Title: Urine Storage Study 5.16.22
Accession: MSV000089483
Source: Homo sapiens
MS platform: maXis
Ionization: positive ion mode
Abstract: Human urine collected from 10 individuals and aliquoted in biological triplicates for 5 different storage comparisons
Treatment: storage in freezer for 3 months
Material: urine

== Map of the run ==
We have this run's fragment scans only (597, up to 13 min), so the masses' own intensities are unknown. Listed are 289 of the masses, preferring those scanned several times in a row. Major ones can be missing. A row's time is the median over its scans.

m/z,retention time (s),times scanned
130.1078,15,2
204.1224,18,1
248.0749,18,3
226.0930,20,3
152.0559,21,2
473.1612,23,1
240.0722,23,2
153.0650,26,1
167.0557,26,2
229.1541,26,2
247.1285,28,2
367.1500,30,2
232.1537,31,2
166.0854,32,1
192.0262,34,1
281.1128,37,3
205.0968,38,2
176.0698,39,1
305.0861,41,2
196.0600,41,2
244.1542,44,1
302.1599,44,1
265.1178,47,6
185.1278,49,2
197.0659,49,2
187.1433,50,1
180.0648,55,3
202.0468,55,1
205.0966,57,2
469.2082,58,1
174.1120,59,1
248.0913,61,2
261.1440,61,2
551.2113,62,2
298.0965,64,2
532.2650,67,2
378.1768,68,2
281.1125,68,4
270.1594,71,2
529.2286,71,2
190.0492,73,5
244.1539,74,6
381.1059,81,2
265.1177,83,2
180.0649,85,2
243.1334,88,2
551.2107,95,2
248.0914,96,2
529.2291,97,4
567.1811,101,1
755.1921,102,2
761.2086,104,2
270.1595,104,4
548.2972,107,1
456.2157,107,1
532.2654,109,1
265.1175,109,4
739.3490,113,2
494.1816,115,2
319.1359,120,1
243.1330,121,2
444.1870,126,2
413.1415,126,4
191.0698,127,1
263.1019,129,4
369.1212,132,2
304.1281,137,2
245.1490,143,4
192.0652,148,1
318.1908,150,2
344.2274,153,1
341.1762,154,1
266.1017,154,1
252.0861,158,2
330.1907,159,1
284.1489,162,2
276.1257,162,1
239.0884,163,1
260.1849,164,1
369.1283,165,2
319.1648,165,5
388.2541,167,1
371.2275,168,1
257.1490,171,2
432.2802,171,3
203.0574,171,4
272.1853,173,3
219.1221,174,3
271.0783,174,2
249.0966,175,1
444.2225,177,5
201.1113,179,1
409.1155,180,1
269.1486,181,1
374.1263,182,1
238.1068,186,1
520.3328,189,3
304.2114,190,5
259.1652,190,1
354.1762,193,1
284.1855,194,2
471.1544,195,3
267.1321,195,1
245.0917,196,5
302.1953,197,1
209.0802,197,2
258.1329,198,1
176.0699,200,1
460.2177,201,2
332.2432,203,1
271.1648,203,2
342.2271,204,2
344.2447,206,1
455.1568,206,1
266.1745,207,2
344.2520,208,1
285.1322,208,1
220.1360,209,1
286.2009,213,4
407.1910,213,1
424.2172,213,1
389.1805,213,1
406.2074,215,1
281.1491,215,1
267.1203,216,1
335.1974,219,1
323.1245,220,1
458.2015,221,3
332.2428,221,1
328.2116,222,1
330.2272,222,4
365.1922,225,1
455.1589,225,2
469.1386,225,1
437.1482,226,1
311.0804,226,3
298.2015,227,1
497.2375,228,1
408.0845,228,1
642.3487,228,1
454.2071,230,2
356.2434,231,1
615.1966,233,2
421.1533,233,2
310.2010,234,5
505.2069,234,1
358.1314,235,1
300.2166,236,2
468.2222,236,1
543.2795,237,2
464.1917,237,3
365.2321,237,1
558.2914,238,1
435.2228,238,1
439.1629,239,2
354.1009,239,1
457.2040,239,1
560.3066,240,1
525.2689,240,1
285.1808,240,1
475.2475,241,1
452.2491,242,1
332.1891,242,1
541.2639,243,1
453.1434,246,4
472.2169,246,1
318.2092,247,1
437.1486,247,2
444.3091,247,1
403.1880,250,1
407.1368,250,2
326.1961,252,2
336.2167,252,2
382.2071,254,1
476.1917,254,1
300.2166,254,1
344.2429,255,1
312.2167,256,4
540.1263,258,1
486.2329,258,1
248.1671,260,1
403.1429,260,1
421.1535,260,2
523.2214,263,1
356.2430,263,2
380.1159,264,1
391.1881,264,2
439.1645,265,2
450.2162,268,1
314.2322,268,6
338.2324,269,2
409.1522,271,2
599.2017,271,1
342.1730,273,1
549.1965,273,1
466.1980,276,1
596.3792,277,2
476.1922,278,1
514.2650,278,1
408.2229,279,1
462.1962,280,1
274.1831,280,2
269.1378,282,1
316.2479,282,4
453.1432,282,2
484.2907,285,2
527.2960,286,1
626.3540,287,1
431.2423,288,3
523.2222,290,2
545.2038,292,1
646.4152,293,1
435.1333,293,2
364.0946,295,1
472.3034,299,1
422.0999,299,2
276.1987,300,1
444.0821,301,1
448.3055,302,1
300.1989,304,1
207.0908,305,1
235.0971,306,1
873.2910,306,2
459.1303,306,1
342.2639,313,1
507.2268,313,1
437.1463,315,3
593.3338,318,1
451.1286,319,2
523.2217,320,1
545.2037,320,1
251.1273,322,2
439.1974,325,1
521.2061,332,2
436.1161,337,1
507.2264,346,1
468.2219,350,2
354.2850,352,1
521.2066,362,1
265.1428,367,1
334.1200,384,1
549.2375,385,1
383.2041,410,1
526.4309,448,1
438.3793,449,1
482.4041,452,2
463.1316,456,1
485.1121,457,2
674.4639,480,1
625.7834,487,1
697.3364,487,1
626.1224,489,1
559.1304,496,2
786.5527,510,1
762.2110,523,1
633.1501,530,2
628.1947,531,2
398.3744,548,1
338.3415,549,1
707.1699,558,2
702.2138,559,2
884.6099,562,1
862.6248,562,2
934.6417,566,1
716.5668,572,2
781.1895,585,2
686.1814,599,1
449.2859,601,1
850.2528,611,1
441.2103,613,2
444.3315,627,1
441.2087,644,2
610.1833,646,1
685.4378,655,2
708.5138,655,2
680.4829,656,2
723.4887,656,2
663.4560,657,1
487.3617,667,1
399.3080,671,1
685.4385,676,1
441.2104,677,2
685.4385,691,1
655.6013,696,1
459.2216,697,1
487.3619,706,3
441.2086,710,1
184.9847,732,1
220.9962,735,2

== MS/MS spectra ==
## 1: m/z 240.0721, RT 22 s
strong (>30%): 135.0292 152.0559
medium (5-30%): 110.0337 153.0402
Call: C8H9N5O4, [M+H]+: 9-Carboxymethoxymethylguanine or an isomer (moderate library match). Nc1nc(=O)c2ncn(COCC(=O)O)c2[nH]1.
Peak assignments:
  152.0559 = C5H6N5O+ (loss of C3H4O3)
  135.0292 = C5H3N4O+
  110.0337 = C4H4N3O+

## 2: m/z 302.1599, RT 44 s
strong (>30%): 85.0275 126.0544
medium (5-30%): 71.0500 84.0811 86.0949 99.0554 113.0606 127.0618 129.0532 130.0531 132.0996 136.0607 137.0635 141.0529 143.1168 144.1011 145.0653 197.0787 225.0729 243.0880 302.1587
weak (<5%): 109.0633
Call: A weak lead: CAR 7:2;O2, C14H23NO6, [M+H]+. This scan alone may not settle the call. Confidence 0.51.
Peak assignments:
  302.1587 = C14H24NO6+ (precursor)
  197.0787 = C10H13O4+
  144.1011 = C7H14NO2+
  141.0529 = C7H9O3+
  129.0532 = C6H9O3+
  126.0544 = C6H8NO2+
  109.0633 = C7H9O+
  85.0275 = C4H5O2+
  84.0811 = C5H10N+

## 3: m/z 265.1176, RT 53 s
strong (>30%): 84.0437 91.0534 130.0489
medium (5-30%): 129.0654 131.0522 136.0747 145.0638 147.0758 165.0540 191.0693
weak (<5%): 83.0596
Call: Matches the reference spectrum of Phenylacetylglutamine. Formula C13H16N2O4, ion [M+H]+, structure NC(=O)CCC(NC(=O)Cc1ccccc1)C(=O)O.
Peak assignments:
  147.0758 = C5H11N2O3+ (*NC(CCC(N)=O)C(=O)O)
  136.0747 = C8H10NO+ (*NC(=O)Cc1ccccc1)
  130.0489 = C5H8NO3+ (*C(CCC(N)=O)C(=O)O)
  129.0654 = C5H9N2O2+
  91.0534 = C7H7+ benzyl/tropylium
  84.0437 = C4H6NO+
  83.0596 = C4H7N2+

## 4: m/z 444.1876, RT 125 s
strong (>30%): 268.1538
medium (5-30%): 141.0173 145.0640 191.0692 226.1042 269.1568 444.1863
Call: [M+H]+ of C20H29NO10; a weak lead is CC(C)NCC(COc1ccc(CC(=O)O)cc1)OC1OC(C(=O)O)C(O)C(O)C1O or something close to it. Confidence 0.70.
Peak assignments:
  444.1863 = C20H30NO10+ (precursor)
  268.1538 = C14H22NO4+
  191.0692 = C11H11O3+
  145.0640 = C10H9O+
  141.0173 = C6H5O4+

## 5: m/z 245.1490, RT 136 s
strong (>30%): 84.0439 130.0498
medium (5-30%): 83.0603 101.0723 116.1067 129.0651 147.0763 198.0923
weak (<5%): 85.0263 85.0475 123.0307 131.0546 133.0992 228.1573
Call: Likely hexanoylglutamine, CCCCCC(=O)NC(CCC(N)=O)C(=O)O (C11H20N2O4, [M+H]+). Confidence 0.77. Class: Carboxylic acids and derivatives.
Peak assignments:
  147.0763 = C5H11N2O3+ (*NC(CCC(N)=O)C(=O)O)
  130.0498 = C5H8NO3+ (*C(CCC(N)=O)C(=O)O)
  129.0651 = C5H9N2O2+
  116.1067 = C6H14NO+ (*NC(=O)CCCCC)
  84.0439 = C4H6NO+
  83.0603 = C4H7N2+
Structure candidates for C11H20N2O4 [M+H]+, most likely first:
  hexanoylglutamine, CCCCCC(=O)NC(CCC(N)=O)C(=O)O (0.77)
  something else (0.23)

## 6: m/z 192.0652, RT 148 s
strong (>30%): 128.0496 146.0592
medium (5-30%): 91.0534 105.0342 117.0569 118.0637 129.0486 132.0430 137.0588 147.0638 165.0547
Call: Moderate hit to (2-oxo-2,3-dihydro-1H-indol-3-yl)acetic acid, C(=O)(O)CC1C(O)=Nc2ccccc21; C10H9NO3 as [M+H]+. The formula is firmer than the structure. Could also be 2-oxo-1,2,3,4-tetrahydroquinoline-4-carboxylic acid (O=C1CC(C(=O)O)c2ccccc2N1).
Peak assignments:
  146.0592 = C9H8NO+ (loss of CH2O2)
  132.0430 = C8H6NO+ (loss of C2H4O2)
  128.0496 = C9H6N+ (loss of CH2O2 + H2O)
  118.0637 = C8H8N+ (loss of C2H2O3)
  91.0534 = C7H7+

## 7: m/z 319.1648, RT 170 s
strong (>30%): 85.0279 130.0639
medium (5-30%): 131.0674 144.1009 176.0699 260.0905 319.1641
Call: [M+H]+ of C17H22N2O4; best candidate, uncertain: C[N+](C)(C)CC(CC(=O)[O-])OC(=O)Cc1c[nH]c2ccccc12. Confidence 0.64.
Peak assignments:
  319.1641 = C17H23N2O4+ (precursor)
  260.0905 = C14H14NO4+ (loss of C3H9N)
  176.0699 = C10H10NO2+
  144.1009 = C7H14NO2+
  130.0639 = C9H8N+
  85.0279 = C4H5O2+
Structure candidates for C17H22N2O4 [M+H]+, most likely first:
  C[N+](C)(C)CC(CC(=O)[O-])OC(=O)Cc1c[nH]c2ccccc12 (0.64)
  something else (0.36)

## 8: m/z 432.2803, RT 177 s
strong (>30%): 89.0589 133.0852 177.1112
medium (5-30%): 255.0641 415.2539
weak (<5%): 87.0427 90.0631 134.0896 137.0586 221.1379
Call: Likely Nonaethylene glycol, OCCOCCOCCOCCOCCOCCOCCOCCOCCO (C18H38O10, [M+NH4]+). Confidence 0.85.
Peak assignments:
  221.1379 = C10H21O5+ (*CCOCCOCCOCCOCCO)
  177.1112 = C8H17O4+ (*CCOCCOCCOCCO)
  137.0586 = C8H9O2+
  133.0852 = C6H13O3+ (*CCOCCOCCO)
  89.0589 = C4H9O2+ (*CCOCCO)
  87.0427 = C4H7O2+
Structure candidates for C18H38O10 [M+NH4]+, most likely first:
  Nonaethylene glycol, OCCOCCOCCOCCOCCOCCOCCOCCOCCO (0.85)
  something else (0.15)

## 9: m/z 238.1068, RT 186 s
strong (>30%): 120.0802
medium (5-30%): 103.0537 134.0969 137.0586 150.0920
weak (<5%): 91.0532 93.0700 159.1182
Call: Likely N-lactoyl-phenylalanine, CC(O)C(=O)NC(Cc1ccccc1)C(=O)O (C12H15NO4, [M+H]+). Confidence 0.89. Class: Carboxylic acids and derivatives.
Peak assignments:
  137.0586 = C8H9O2+
  120.0802 = C8H10N+ phenylalanine immonium
  103.0537 = C8H7+
  93.0700 = C7H9+ (*Cc1ccccc1)
  91.0532 = C7H7+ benzyl/tropylium
Structure candidates for C12H15NO4 [M+H]+, most likely first:
  N-lactoyl-phenylalanine, CC(O)C(=O)NC(Cc1ccccc1)C(=O)O (0.89)
  something else (0.11)

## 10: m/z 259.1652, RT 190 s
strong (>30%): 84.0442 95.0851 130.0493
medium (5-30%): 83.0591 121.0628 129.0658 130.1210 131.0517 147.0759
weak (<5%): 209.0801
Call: [M+H]+ of C12H22N2O4; a weak lead is 4-methylhexanoylglutamine, CCC(C)CCC(=O)NC(CCC(N)=O)C(=O)O or something close to it. Confidence 0.52. Class: Carboxylic acids and derivatives.
Peak assignments:
  147.0759 = C5H11N2O3+
  130.1210 = C7H16NO+
  130.0493 = C5H8NO3+
  129.0658 = C5H9N2O2+
  95.0851 = C7H11+
  84.0442 = C4H6NO+
  83.0591 = C4H7N2+

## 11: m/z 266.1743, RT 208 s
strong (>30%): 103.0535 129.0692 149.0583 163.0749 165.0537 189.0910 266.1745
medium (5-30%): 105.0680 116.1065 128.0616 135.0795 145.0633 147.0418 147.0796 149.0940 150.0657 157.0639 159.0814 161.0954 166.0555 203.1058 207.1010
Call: [M+H]+ of C15H23NO3; probably oxprenolol, C=CCOc1ccccc1OCC(O)CNC(C)C or a near isomer. Confidence 0.73.
Peak assignments:
  266.1745 = C15H24NO3+ (precursor)
  207.1010 = C12H15O3+ (loss of C3H9N)
  203.1058 = C13H15O2+
  165.0537 = C9H9O3+
  163.0749 = C10H11O2+
  161.0954 = C11H13O+
  150.0657 = C9H10O2+•
  149.0583 = C9H9O2+
  147.0796 = C10H11O+
  145.0633 = C10H9O+
  135.0795 = C9H11O+
  129.0692 = C10H9+
  128.0616 = C10H8+•
  116.1065 = C6H14NO+
  103.0535 = C8H7+
Structure candidates for C15H23NO3 [M+H]+, most likely first:
  oxprenolol, C=CCOc1ccccc1OCC(O)CNC(C)C (0.43)
  4-Hydroxy-alprenolol, C=CCc1cc(O)ccc1OCC(O)CNC(C)C (0.12)
  something else (0.45)

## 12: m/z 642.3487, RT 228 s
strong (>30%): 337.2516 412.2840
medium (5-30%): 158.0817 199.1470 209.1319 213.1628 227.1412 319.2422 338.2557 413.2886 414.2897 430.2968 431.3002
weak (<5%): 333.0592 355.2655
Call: [M+H]+ of C32H51NO12; a weak lead is CC(CCC(=O)NCC(=O)O)C1CCC2C3C(O)CC4CC(OC5OC(C(=O)O)C(O)C(O)C5O)CCC4(C)C3CC(O)C12C or something close to it. Confidence 0.52.
Peak assignments:
  412.2840 = C26H38NO3+
  337.2516 = C24H33O+
  333.0592 = C16H13O8+
  227.1412 = C16H19O+
  213.1628 = C16H21+
  209.1319 = C16H17+
  199.1470 = C15H19+
Structure candidates for C32H51NO12 [M+H]+, most likely first:
  CC(CCC(=O)NCC(=O)O)C1CCC2C3C(O)CC4CC(OC5OC(C(=O)O)C(O)C(O)C5O)CCC4(C)C3CC(O)C12C (0.19)
  CC(CCC(=O)NCC(=O)O)C1CCC2C3CCC4CC(OC5OC(C(=O)O)C(O)C(O)C5O)CC(O)C4(C)C3CC(O)C12C (0.04)
  CC(CCC(=O)NCC(=O)O)C1CCC2C3C(O)CC4CC(O)CCC4(C)C3CC(OC3OC(C(=O)O)C(O)C(O)C3O)C12C (in silico) (0.03)
  something else (0.74)

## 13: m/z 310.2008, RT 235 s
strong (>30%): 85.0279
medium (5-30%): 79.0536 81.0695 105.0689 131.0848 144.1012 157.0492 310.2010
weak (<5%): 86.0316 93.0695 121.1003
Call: CAR 10:3, C17H27NO4, [M+H]+; acylcarnitine by its class-specific fragments. Double-bond position and branching are not determined.
Peak assignments:
  310.2010 = C17H28NO4+ (precursor)
  157.0492 = C7H9O4+
  144.1012 = C7H14NO2+
  131.0848 = C10H11+
  121.1003 = C9H13+
  105.0689 = C8H9+
  93.0695 = C7H9+
  85.0279 = C4H5O2+
  81.0695 = C6H9+
  79.0536 = C6H7+

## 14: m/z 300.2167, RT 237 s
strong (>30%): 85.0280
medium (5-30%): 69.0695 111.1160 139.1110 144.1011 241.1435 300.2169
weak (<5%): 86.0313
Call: acylcarnitine; CAR 9:1; C16H29NO4; [M+H]+. Double-bond position and branching are not determined.
Peak assignments:
  300.2169 = C16H30NO4+ (precursor)
  144.1011 = C7H14NO2+
  139.1110 = C9H15O+
  111.1160 = C8H15+
  85.0280 = C4H5O2+
  69.0695 = C5H9+

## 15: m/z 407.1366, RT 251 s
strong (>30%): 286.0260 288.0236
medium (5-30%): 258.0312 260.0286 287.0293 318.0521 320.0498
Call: C20H23ClN2O5, seen as [M+H]+; assigned to Amlodipine metabolite M9, CCOC(=O)c1c(COCCN)nc(C)c(C(=O)OC)c1-c1ccccc1Cl. Much of the strong signal is not assigned to this ion.

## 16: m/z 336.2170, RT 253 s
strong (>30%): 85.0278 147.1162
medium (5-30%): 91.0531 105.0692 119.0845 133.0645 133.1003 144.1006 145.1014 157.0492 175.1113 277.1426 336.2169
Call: A weak lead: CAR 12:4, C19H29NO4, [M+H]+. Confidence 0.63.
Peak assignments:
  336.2169 = C19H30NO4+ (precursor)
  277.1426 = C16H21O4+ (loss of C3H9N)
  175.1113 = C12H15O+
  157.0492 = C7H9O4+
  147.1162 = C11H15+
  144.1006 = C7H14NO2+
  133.1003 = C10H13+
  133.0645 = C9H9O+
  119.0845 = C9H11+
  105.0692 = C8H9+
  91.0531 = C7H7+
  85.0278 = C4H5O2+

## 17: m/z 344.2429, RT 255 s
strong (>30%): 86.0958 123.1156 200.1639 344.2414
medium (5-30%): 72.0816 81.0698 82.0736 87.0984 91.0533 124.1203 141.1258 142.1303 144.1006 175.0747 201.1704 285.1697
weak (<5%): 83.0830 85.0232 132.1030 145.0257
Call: A weak lead: CAR 11:1;O, C18H33NO5, [M+H]+. Confidence 0.58.
Peak assignments:
  344.2414 = C18H34NO5+ (precursor)
  200.1639 = C11H22NO2+
  175.0747 = C11H11O2+
  144.1006 = C7H14NO2+
  141.1258 = C9H17O+
  123.1156 = C9H15+
  91.0533 = C7H7+
  86.0958 = C5H12N+
  81.0698 = C6H9+

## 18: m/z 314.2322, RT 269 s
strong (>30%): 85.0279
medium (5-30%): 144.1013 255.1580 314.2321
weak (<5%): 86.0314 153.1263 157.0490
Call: Level 3: CAR 10:1 | C17H31NO4 | [M+H]+. The chain is known only by its carbons and double bonds.
Peak assignments:
  314.2321 = C17H32NO4+ (precursor)
  255.1580 = C14H23O4+ (loss of C3H9N)
  157.0490 = C7H9O4+
  153.1263 = C10H17O+
  144.1013 = C7H14NO2+
  85.0279 = C4H5O2+

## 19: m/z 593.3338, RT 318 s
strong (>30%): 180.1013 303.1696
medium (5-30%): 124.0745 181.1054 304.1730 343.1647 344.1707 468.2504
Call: [M+H]+ of C33H44N4O6; best candidate, uncertain: Urobilinogen, CCC1=C(C)C(Cc2[nH]c(Cc3[nH]c(CC4NC(=O)C(C)=C4CC)c(C)c3CCC(=O)O)c(CCC(=O)O)c2C)NC1=O. Confidence 0.70.
Peak assignments:
  468.2504 = C31H34NO3+
  343.1647 = C19H23N2O4+
  303.1696 = C17H23N2O3+
  180.1013 = C10H14NO2+
  124.0745 = C7H10NO+
Structure candidates for C33H44N4O6 [M+H]+, most likely first:
  Urobilinogen, CCC1=C(C)C(Cc2[nH]c(Cc3[nH]c(CC4NC(=O)C(C)=C4CC)c(C)c3CCC(=O)O)c(CCC(=O)O)c2C)NC1=O (0.70)
  CCC1=C(C)C(Cc2[nH]c(Cc3[nH]c(CC4NC(=O)C(CC)=C4C)c(C)c3CCC(=O)O)c(CCC(=O)O)c2C)NC1=O (0.06)
  something else (0.24)

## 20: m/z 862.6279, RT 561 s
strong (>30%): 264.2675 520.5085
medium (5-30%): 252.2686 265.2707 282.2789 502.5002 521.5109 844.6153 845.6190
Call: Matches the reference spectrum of Hex2Cer 18:1;O2/16:0: C46H87NO13, ion [M+H]+. Double-bond positions are not determined.
Peak assignments:
  520.5085 = C34H66NO2+
  282.2789 = C18H36NO+
  264.2675 = C18H34N+

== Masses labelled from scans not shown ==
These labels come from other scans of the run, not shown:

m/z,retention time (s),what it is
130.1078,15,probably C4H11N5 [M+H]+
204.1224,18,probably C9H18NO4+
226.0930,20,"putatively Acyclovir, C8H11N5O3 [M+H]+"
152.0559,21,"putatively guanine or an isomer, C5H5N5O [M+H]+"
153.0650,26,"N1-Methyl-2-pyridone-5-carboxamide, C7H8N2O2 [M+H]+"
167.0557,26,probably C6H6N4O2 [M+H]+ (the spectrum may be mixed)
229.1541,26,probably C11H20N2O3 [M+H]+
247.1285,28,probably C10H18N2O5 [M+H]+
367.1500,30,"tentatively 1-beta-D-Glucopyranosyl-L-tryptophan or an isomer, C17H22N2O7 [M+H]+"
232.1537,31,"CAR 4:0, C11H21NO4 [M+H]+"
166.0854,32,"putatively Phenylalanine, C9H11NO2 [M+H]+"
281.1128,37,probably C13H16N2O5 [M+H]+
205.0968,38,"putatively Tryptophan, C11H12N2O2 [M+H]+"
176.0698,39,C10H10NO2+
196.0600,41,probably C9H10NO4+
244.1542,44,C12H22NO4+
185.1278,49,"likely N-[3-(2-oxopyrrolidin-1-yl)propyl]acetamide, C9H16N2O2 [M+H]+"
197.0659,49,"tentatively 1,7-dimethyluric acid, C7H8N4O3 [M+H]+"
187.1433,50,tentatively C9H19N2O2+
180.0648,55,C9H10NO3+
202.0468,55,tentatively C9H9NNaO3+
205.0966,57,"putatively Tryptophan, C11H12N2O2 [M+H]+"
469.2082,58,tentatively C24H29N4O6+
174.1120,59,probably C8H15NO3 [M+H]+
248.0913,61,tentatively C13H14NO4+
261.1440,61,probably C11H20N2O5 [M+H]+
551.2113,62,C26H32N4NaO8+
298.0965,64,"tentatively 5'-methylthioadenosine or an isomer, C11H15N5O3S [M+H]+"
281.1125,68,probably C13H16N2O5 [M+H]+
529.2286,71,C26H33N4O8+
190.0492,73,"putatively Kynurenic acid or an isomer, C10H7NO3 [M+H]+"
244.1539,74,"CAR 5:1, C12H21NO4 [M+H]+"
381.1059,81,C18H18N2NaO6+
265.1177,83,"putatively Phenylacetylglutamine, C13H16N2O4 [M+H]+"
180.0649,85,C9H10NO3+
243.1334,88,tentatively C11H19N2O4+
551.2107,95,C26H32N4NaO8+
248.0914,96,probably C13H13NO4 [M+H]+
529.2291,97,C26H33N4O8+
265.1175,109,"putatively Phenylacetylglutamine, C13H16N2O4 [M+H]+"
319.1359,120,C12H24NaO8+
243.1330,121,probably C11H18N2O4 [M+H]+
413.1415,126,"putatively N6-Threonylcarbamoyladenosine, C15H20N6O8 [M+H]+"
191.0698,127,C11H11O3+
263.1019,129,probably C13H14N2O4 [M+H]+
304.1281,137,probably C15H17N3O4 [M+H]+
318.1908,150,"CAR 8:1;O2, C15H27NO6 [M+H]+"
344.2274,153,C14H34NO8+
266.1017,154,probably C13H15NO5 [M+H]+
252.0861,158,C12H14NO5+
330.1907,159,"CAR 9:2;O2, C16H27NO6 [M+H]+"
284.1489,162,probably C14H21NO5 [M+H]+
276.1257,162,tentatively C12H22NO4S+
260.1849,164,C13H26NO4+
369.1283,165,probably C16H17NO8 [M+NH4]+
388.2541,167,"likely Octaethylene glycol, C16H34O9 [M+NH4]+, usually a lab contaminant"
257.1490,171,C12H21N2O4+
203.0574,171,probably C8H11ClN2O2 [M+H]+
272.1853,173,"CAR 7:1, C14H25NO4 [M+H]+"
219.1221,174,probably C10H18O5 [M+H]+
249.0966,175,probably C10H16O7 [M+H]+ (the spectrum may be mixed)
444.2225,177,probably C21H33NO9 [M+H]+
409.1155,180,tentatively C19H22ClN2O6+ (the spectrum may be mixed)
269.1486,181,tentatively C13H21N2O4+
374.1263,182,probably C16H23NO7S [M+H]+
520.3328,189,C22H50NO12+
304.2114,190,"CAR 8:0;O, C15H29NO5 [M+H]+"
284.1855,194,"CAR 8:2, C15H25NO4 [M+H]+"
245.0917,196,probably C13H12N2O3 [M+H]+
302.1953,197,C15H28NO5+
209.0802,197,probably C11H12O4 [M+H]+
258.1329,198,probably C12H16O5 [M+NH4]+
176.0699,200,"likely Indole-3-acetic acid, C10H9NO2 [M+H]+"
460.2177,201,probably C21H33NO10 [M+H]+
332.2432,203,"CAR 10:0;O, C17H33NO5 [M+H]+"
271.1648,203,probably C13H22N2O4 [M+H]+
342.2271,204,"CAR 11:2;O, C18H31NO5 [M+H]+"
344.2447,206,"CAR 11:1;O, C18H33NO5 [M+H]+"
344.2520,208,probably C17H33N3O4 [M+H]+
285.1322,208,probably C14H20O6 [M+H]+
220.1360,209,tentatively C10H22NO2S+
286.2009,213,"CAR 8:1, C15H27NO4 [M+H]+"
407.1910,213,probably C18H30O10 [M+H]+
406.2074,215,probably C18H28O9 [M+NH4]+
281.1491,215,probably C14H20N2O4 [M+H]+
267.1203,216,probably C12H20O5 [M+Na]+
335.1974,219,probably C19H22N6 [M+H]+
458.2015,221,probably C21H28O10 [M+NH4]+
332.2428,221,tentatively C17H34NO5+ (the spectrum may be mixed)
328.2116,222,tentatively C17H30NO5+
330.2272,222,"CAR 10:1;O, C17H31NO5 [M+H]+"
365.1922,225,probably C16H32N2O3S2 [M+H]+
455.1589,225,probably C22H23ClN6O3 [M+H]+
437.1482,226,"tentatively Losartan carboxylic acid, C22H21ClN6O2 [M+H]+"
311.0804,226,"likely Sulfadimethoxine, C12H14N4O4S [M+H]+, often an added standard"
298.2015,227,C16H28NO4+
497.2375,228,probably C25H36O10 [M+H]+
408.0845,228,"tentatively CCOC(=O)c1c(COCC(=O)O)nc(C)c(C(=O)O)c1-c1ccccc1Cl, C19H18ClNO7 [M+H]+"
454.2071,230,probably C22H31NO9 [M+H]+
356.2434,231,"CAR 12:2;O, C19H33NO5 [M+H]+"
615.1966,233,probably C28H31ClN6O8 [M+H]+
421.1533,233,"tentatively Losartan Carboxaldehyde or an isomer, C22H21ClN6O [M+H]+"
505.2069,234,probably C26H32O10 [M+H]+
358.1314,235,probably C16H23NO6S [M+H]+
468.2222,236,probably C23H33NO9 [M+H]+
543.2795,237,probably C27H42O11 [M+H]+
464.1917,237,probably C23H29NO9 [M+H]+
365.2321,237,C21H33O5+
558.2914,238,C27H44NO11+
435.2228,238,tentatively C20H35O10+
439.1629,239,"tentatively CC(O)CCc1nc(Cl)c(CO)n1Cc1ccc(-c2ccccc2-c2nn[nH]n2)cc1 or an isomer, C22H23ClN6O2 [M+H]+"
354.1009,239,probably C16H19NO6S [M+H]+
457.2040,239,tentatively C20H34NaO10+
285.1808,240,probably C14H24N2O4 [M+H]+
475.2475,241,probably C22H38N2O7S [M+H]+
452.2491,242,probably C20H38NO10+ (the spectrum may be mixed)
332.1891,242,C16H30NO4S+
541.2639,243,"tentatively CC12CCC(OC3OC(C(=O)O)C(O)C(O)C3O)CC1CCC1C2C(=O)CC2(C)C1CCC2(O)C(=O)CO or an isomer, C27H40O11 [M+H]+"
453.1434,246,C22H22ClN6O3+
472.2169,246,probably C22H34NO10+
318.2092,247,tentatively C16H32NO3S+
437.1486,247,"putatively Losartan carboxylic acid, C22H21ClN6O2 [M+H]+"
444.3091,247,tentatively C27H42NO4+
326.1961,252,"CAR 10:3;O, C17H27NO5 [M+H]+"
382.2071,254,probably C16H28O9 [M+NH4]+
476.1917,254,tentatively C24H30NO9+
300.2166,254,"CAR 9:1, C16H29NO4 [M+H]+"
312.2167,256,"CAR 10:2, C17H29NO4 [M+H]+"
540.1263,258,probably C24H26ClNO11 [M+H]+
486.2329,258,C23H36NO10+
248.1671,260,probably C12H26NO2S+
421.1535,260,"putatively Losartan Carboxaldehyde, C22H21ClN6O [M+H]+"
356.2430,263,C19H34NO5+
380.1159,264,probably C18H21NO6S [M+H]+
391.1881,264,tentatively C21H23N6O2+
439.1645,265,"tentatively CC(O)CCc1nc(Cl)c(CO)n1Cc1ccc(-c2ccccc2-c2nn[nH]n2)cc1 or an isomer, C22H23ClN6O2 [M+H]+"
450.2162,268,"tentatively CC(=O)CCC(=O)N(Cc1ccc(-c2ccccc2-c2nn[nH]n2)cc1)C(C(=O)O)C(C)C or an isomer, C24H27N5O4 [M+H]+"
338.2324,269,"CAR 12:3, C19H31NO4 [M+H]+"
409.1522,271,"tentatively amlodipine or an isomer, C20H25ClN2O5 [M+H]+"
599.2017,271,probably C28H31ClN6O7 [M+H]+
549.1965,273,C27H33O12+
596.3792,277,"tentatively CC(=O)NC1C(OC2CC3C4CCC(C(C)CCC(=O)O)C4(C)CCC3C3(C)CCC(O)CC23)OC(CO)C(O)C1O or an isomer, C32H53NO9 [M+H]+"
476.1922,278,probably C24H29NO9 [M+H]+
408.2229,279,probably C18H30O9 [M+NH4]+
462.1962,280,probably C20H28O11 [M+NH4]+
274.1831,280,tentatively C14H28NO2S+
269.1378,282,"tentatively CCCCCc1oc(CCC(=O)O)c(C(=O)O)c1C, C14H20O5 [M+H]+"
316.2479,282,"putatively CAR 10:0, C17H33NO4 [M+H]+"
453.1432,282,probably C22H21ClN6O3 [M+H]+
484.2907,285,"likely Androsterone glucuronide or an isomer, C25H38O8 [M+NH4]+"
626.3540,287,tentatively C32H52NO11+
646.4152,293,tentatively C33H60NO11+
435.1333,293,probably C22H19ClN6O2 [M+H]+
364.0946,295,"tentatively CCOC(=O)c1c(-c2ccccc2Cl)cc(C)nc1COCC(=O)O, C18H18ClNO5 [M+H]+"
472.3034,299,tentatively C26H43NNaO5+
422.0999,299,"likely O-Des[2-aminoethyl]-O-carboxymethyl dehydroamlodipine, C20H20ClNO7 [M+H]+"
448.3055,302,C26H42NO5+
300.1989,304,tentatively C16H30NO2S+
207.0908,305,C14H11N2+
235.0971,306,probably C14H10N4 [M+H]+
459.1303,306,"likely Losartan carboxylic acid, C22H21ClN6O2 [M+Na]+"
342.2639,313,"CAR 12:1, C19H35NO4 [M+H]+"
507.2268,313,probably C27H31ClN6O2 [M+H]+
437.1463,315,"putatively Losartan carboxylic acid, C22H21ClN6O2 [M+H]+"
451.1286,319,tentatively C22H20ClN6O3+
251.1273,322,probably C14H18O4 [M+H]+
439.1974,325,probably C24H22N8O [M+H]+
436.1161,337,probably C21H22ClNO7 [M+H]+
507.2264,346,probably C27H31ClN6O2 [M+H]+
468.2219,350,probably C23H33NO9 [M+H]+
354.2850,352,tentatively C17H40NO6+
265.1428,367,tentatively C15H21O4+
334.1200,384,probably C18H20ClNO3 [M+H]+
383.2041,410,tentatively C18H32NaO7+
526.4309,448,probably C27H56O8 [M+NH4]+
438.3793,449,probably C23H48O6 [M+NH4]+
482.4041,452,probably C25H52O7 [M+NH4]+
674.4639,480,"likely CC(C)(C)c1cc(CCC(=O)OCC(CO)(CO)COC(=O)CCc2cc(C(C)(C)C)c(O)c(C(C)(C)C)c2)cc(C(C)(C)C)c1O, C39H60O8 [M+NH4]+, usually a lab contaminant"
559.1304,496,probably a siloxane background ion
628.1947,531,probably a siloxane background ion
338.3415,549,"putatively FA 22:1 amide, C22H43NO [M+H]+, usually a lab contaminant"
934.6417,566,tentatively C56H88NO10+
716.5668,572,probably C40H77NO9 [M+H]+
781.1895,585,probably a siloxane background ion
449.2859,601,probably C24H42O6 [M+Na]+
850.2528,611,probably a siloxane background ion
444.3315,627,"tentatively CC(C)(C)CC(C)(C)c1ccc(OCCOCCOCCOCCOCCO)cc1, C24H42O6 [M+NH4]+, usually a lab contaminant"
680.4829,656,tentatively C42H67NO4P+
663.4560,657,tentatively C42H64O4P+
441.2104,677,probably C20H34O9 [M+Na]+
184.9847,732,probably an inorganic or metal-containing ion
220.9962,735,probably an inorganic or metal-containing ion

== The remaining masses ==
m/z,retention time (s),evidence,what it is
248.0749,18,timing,probably [M+Na]+ of the molecule that gives 226.0930 (putatively Acyclovir)
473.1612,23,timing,probably [2M+Na]+ of the molecule that gives 226.0930 (putatively Acyclovir)
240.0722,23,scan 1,"tentatively 9-Carboxymethoxymethylguanine or an isomer, C8H9N5O4 [M+H]+"
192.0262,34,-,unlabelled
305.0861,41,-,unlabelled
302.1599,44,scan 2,"tentatively CAR 7:2;O2, C14H23NO6 [M+H]+"
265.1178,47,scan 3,"putatively Phenylacetylglutamine, C13H16N2O4 [M+H]+"
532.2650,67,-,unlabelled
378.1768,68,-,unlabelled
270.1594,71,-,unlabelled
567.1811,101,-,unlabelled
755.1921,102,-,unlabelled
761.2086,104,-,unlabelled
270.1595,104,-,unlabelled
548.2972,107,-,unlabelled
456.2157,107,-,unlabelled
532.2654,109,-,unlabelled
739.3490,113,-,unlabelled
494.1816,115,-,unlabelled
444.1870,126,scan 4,"tentatively CC(C)NCC(COc1ccc(CC(=O)O)cc1)OC1OC(C(=O)O)C(O)C(O)C1O or an isomer, C20H29NO10 [M+H]+"
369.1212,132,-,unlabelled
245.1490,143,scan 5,"likely hexanoylglutamine, C11H20N2O4 [M+H]+"
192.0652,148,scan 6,"tentatively (2-oxo-2,3-dihydro-1H-indol-3-yl)acetic acid or an isomer, C10H9NO3 [M+H]+"
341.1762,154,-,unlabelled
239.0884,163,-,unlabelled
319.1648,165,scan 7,"tentatively C[N+](C)(C)CC(CC(=O)[O-])OC(=O)Cc1c[nH]c2ccccc12, C17H22N2O4 [M+H]+"
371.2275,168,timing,"probably [M+H]+ of the molecule that gives 388.2541 (likely Octaethylene glycol), usually a lab contaminant"
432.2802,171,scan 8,"likely Nonaethylene glycol, C18H38O10 [M+NH4]+, usually a lab contaminant"
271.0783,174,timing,probably [M+Na]+ of the molecule that gives 249.0966 (C10H16O7)
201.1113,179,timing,probably [M+H-H2O]+ of the molecule that gives 219.1221 (C10H18O5)
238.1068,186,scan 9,"likely N-lactoyl-phenylalanine, C12H15NO4 [M+H]+"
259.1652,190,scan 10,"tentatively 4-methylhexanoylglutamine or an isomer, C12H22N2O4 [M+H]+"
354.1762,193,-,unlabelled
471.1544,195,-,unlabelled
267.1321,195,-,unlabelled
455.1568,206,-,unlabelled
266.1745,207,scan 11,"likely oxprenolol or an isomer, C15H23NO3 [M+H]+"
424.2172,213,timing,probably [M+NH4]+ of the molecule that gives 407.1910 (C18H30O10)
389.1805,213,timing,probably [M+H-H2O]+ of the molecule that gives 407.1910 (C18H30O10)
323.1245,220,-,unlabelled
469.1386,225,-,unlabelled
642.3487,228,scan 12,"tentatively CC(CCC(=O)NCC(=O)O)C1CCC2C3C(O)CC4CC(OC5OC(C(=O)O)C(O)C(O)C5O)CCC4(C)C3CC(O)C12C or an isomer, C32H51NO12 [M+H]+"
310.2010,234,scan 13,"CAR 10:3, C17H27NO4 [M+H]+"
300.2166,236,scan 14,"CAR 9:1, C16H29NO4 [M+H]+"
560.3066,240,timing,probably [M+NH4]+ of the molecule that gives 543.2795 (C27H42O11)
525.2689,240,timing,probably [M+H-H2O]+ of the molecule that gives 543.2795 (C27H42O11)
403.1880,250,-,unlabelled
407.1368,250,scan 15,"likely Amlodipine metabolite M9, C20H23ClN2O5 [M+H]+ (the spectrum may be mixed)"
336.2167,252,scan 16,"tentatively CAR 12:4, C19H29NO4 [M+H]+"
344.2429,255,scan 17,"tentatively CAR 11:1;O, C18H33NO5 [M+H]+"
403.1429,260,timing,probably [M+H-H2O]+ of the molecule that gives 421.1535 (putatively Losartan Carboxaldehyde)
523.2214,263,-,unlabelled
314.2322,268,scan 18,"CAR 10:1, C17H31NO4 [M+H]+"
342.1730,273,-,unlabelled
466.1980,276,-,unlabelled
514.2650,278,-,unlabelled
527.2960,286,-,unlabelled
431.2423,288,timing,probably [M+H-2H2O]+ of the molecule that gives 484.2907 (likely Androsterone glucuronide or an isomer)
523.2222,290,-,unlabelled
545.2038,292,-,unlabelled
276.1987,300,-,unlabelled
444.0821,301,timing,probably [M+Na]+ of the molecule that gives 422.0999 (C20H20ClNO7)
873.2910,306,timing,probably [2M+H]+ of the molecule that gives 459.1303 (likely Losartan carboxylic acid)
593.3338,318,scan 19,"tentatively Urobilinogen, C33H44N4O6 [M+H]+"
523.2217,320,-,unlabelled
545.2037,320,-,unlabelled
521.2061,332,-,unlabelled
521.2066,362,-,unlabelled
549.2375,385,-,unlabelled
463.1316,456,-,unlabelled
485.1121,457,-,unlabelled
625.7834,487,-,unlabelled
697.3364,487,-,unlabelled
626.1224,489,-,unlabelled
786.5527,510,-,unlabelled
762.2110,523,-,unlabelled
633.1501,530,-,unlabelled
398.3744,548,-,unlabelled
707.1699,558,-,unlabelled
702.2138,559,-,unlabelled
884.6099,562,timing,probably [M+Na]+ of the molecule that gives 862.6248 (putatively Hex2Cer 18:1;O2/16:0)
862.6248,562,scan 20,"putatively Hex2Cer 18:1;O2/16:0, C46H87NO13 [M+H]+"
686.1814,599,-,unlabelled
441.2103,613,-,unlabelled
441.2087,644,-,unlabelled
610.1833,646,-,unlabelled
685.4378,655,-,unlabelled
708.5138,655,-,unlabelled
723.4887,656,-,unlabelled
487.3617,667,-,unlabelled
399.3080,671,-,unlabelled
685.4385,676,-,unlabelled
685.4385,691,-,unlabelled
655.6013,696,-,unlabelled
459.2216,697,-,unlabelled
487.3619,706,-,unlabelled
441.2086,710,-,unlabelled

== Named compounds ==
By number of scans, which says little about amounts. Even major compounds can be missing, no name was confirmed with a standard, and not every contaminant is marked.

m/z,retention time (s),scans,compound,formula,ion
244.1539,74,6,CAR 5:1,C12H21NO4,[M+H]+
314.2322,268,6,CAR 10:1,C17H31NO4,[M+H]+
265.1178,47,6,putatively Phenylacetylglutamine,C13H16N2O4,[M+H]+
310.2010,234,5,CAR 10:3,C17H27NO4,[M+H]+
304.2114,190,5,CAR 8:0;O,C15H29NO5,[M+H]+
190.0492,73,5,putatively Kynurenic acid or an isomer,C10H7NO3,[M+H]+
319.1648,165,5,tentatively C[N+](C)(C)CC(CC(=O)[O-])OC(=O)Cc1c[nH]c2ccccc12,C17H22N2O4,[M+H]+
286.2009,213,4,CAR 8:1,C15H27NO4,[M+H]+
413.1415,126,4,putatively N6-Threonylcarbamoyladenosine,C15H20N6O8,[M+H]+
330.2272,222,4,CAR 10:1;O,C17H31NO5,[M+H]+
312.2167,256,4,CAR 10:2,C17H29NO4,[M+H]+
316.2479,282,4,putatively CAR 10:0,C17H33NO4,[M+H]+
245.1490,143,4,likely hexanoylglutamine,C11H20N2O4,[M+H]+
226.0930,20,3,putatively Acyclovir,C8H11N5O3,[M+H]+
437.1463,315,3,putatively Losartan carboxylic acid,C22H21ClN6O2,[M+H]+
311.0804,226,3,"likely Sulfadimethoxine, often an added standard",C12H14N4O4S,[M+H]+
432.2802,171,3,"likely Nonaethylene glycol, usually a lab contaminant",C18H38O10,[M+NH4]+
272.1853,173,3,CAR 7:1,C14H25NO4,[M+H]+
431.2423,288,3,likely Androsterone glucuronide or an isomer,C25H38O8,probably [M+H-2H2O]+
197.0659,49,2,"tentatively 1,7-dimethyluric acid",C7H8N4O3,[M+H]+
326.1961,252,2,CAR 10:3;O,C17H27NO5,[M+H]+
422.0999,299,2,likely O-Des[2-aminoethyl]-O-carboxymethyl dehydroamlodipine,C20H20ClNO7,[M+H]+
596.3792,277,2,tentatively CC(=O)NC1C(OC2CC3C4CCC(C(C)CCC(=O)O)C4(C)CCC3C3(C)CCC(O)CC23)OC(CO)C(O)C1O or an isomer,C32H53NO9,[M+H]+
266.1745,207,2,likely oxprenolol or an isomer,C15H23NO3,[M+H]+
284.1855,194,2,CAR 8:2,C15H25NO4,[M+H]+
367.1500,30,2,tentatively 1-beta-D-Glucopyranosyl-L-tryptophan or an isomer,C17H22N2O7,[M+H]+
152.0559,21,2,putatively guanine or an isomer,C5H5N5O,[M+H]+
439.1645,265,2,tentatively CC(O)CCc1nc(Cl)c(CO)n1Cc1ccc(-c2ccccc2-c2nn[nH]n2)cc1 or an isomer,C22H23ClN6O2,[M+H]+
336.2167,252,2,tentatively CAR 12:4,C19H29NO4,[M+H]+
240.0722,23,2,tentatively 9-Carboxymethoxymethylguanine or an isomer,C8H9N5O4,[M+H]+
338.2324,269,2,CAR 12:3,C19H31NO4,[M+H]+
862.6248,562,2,putatively Hex2Cer 18:1;O2/16:0,C46H87NO13,[M+H]+
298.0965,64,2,tentatively 5'-methylthioadenosine or an isomer,C11H15N5O3S,[M+H]+
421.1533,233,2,tentatively Losartan Carboxaldehyde or an isomer,C22H21ClN6O,[M+H]+
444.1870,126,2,tentatively CC(C)NCC(COc1ccc(CC(=O)O)cc1)OC1OC(C(=O)O)C(O)C(O)C1O or an isomer,C20H29NO10,[M+H]+
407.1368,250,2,likely Amlodipine metabolite M9 (the spectrum may be mixed),C20H23ClN2O5,[M+H]+
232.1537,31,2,CAR 4:0,C11H21NO4,[M+H]+
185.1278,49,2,likely N-[3-(2-oxopyrrolidin-1-yl)propyl]acetamide,C9H16N2O2,[M+H]+
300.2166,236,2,CAR 9:1,C16H29NO4,[M+H]+
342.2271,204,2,CAR 11:2;O,C18H31NO5,[M+H]+
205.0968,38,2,putatively Tryptophan,C11H12N2O2,[M+H]+
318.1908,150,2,CAR 8:1;O2,C15H27NO6,[M+H]+
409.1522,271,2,tentatively amlodipine or an isomer,C20H25ClN2O5,[M+H]+
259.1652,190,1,tentatively 4-methylhexanoylglutamine or an isomer,C12H22N2O4,[M+H]+
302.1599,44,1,tentatively CAR 7:2;O2,C14H23NO6,[M+H]+
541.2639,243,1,tentatively CC12CCC(OC3OC(C(=O)O)C(O)C(O)C3O)CC1CCC1C2C(=O)CC2(C)C1CCC2(O)C(=O)CO or an isomer,C27H40O11,[M+H]+
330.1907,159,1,CAR 9:2;O2,C16H27NO6,[M+H]+
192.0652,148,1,"tentatively (2-oxo-2,3-dihydro-1H-indol-3-yl)acetic acid or an isomer",C10H9NO3,[M+H]+
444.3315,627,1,"tentatively CC(C)(C)CC(C)(C)c1ccc(OCCOCCOCCOCCOCCO)cc1, usually a lab contaminant",C24H42O6,[M+NH4]+
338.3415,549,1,"putatively FA 22:1 amide, usually a lab contaminant",C22H43NO,[M+H]+
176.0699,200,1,likely Indole-3-acetic acid,C10H9NO2,[M+H]+
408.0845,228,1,tentatively CCOC(=O)c1c(COCC(=O)O)nc(C)c(C(=O)O)c1-c1ccccc1Cl,C19H18ClNO7,[M+H]+
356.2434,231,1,CAR 12:2;O,C19H33NO5,[M+H]+
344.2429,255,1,tentatively CAR 11:1;O,C18H33NO5,[M+H]+
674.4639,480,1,"likely CC(C)(C)c1cc(CCC(=O)OCC(CO)(CO)COC(=O)CCc2cc(C(C)(C)C)c(O)c(C(C)(C)C)c2)cc(C(C)(C)C)c1O, usually a lab contaminant",C39H60O8,[M+NH4]+
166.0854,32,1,putatively Phenylalanine,C9H11NO2,[M+H]+
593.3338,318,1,tentatively Urobilinogen,C33H44N4O6,[M+H]+
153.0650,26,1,N1-Methyl-2-pyridone-5-carboxamide,C7H8N2O2,[M+H]+
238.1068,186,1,likely N-lactoyl-phenylalanine,C12H15NO4,[M+H]+
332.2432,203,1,CAR 10:0;O,C17H33NO5,[M+H]+
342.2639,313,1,CAR 12:1,C19H35NO4,[M+H]+
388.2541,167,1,"likely Octaethylene glycol, usually a lab contaminant",C16H34O9,[M+NH4]+
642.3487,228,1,tentatively CC(CCC(=O)NCC(=O)O)C1CCC2C3C(O)CC4CC(OC5OC(C(=O)O)C(O)C(O)C5O)CCC4(C)C3CC(O)C12C or an isomer,C32H51NO12,[M+H]+
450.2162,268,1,tentatively CC(=O)CCC(=O)N(Cc1ccc(-c2ccccc2-c2nn[nH]n2)cc1)C(C(=O)O)C(C)C or an isomer,C24H27N5O4,[M+H]+
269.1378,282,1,tentatively CCCCCc1oc(CCC(=O)O)c(C(=O)O)c1C,C14H20O5,[M+H]+
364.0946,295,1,tentatively CCOC(=O)c1c(-c2ccccc2Cl)cc(C)nc1COCC(=O)O,C18H18ClNO5,[M+H]+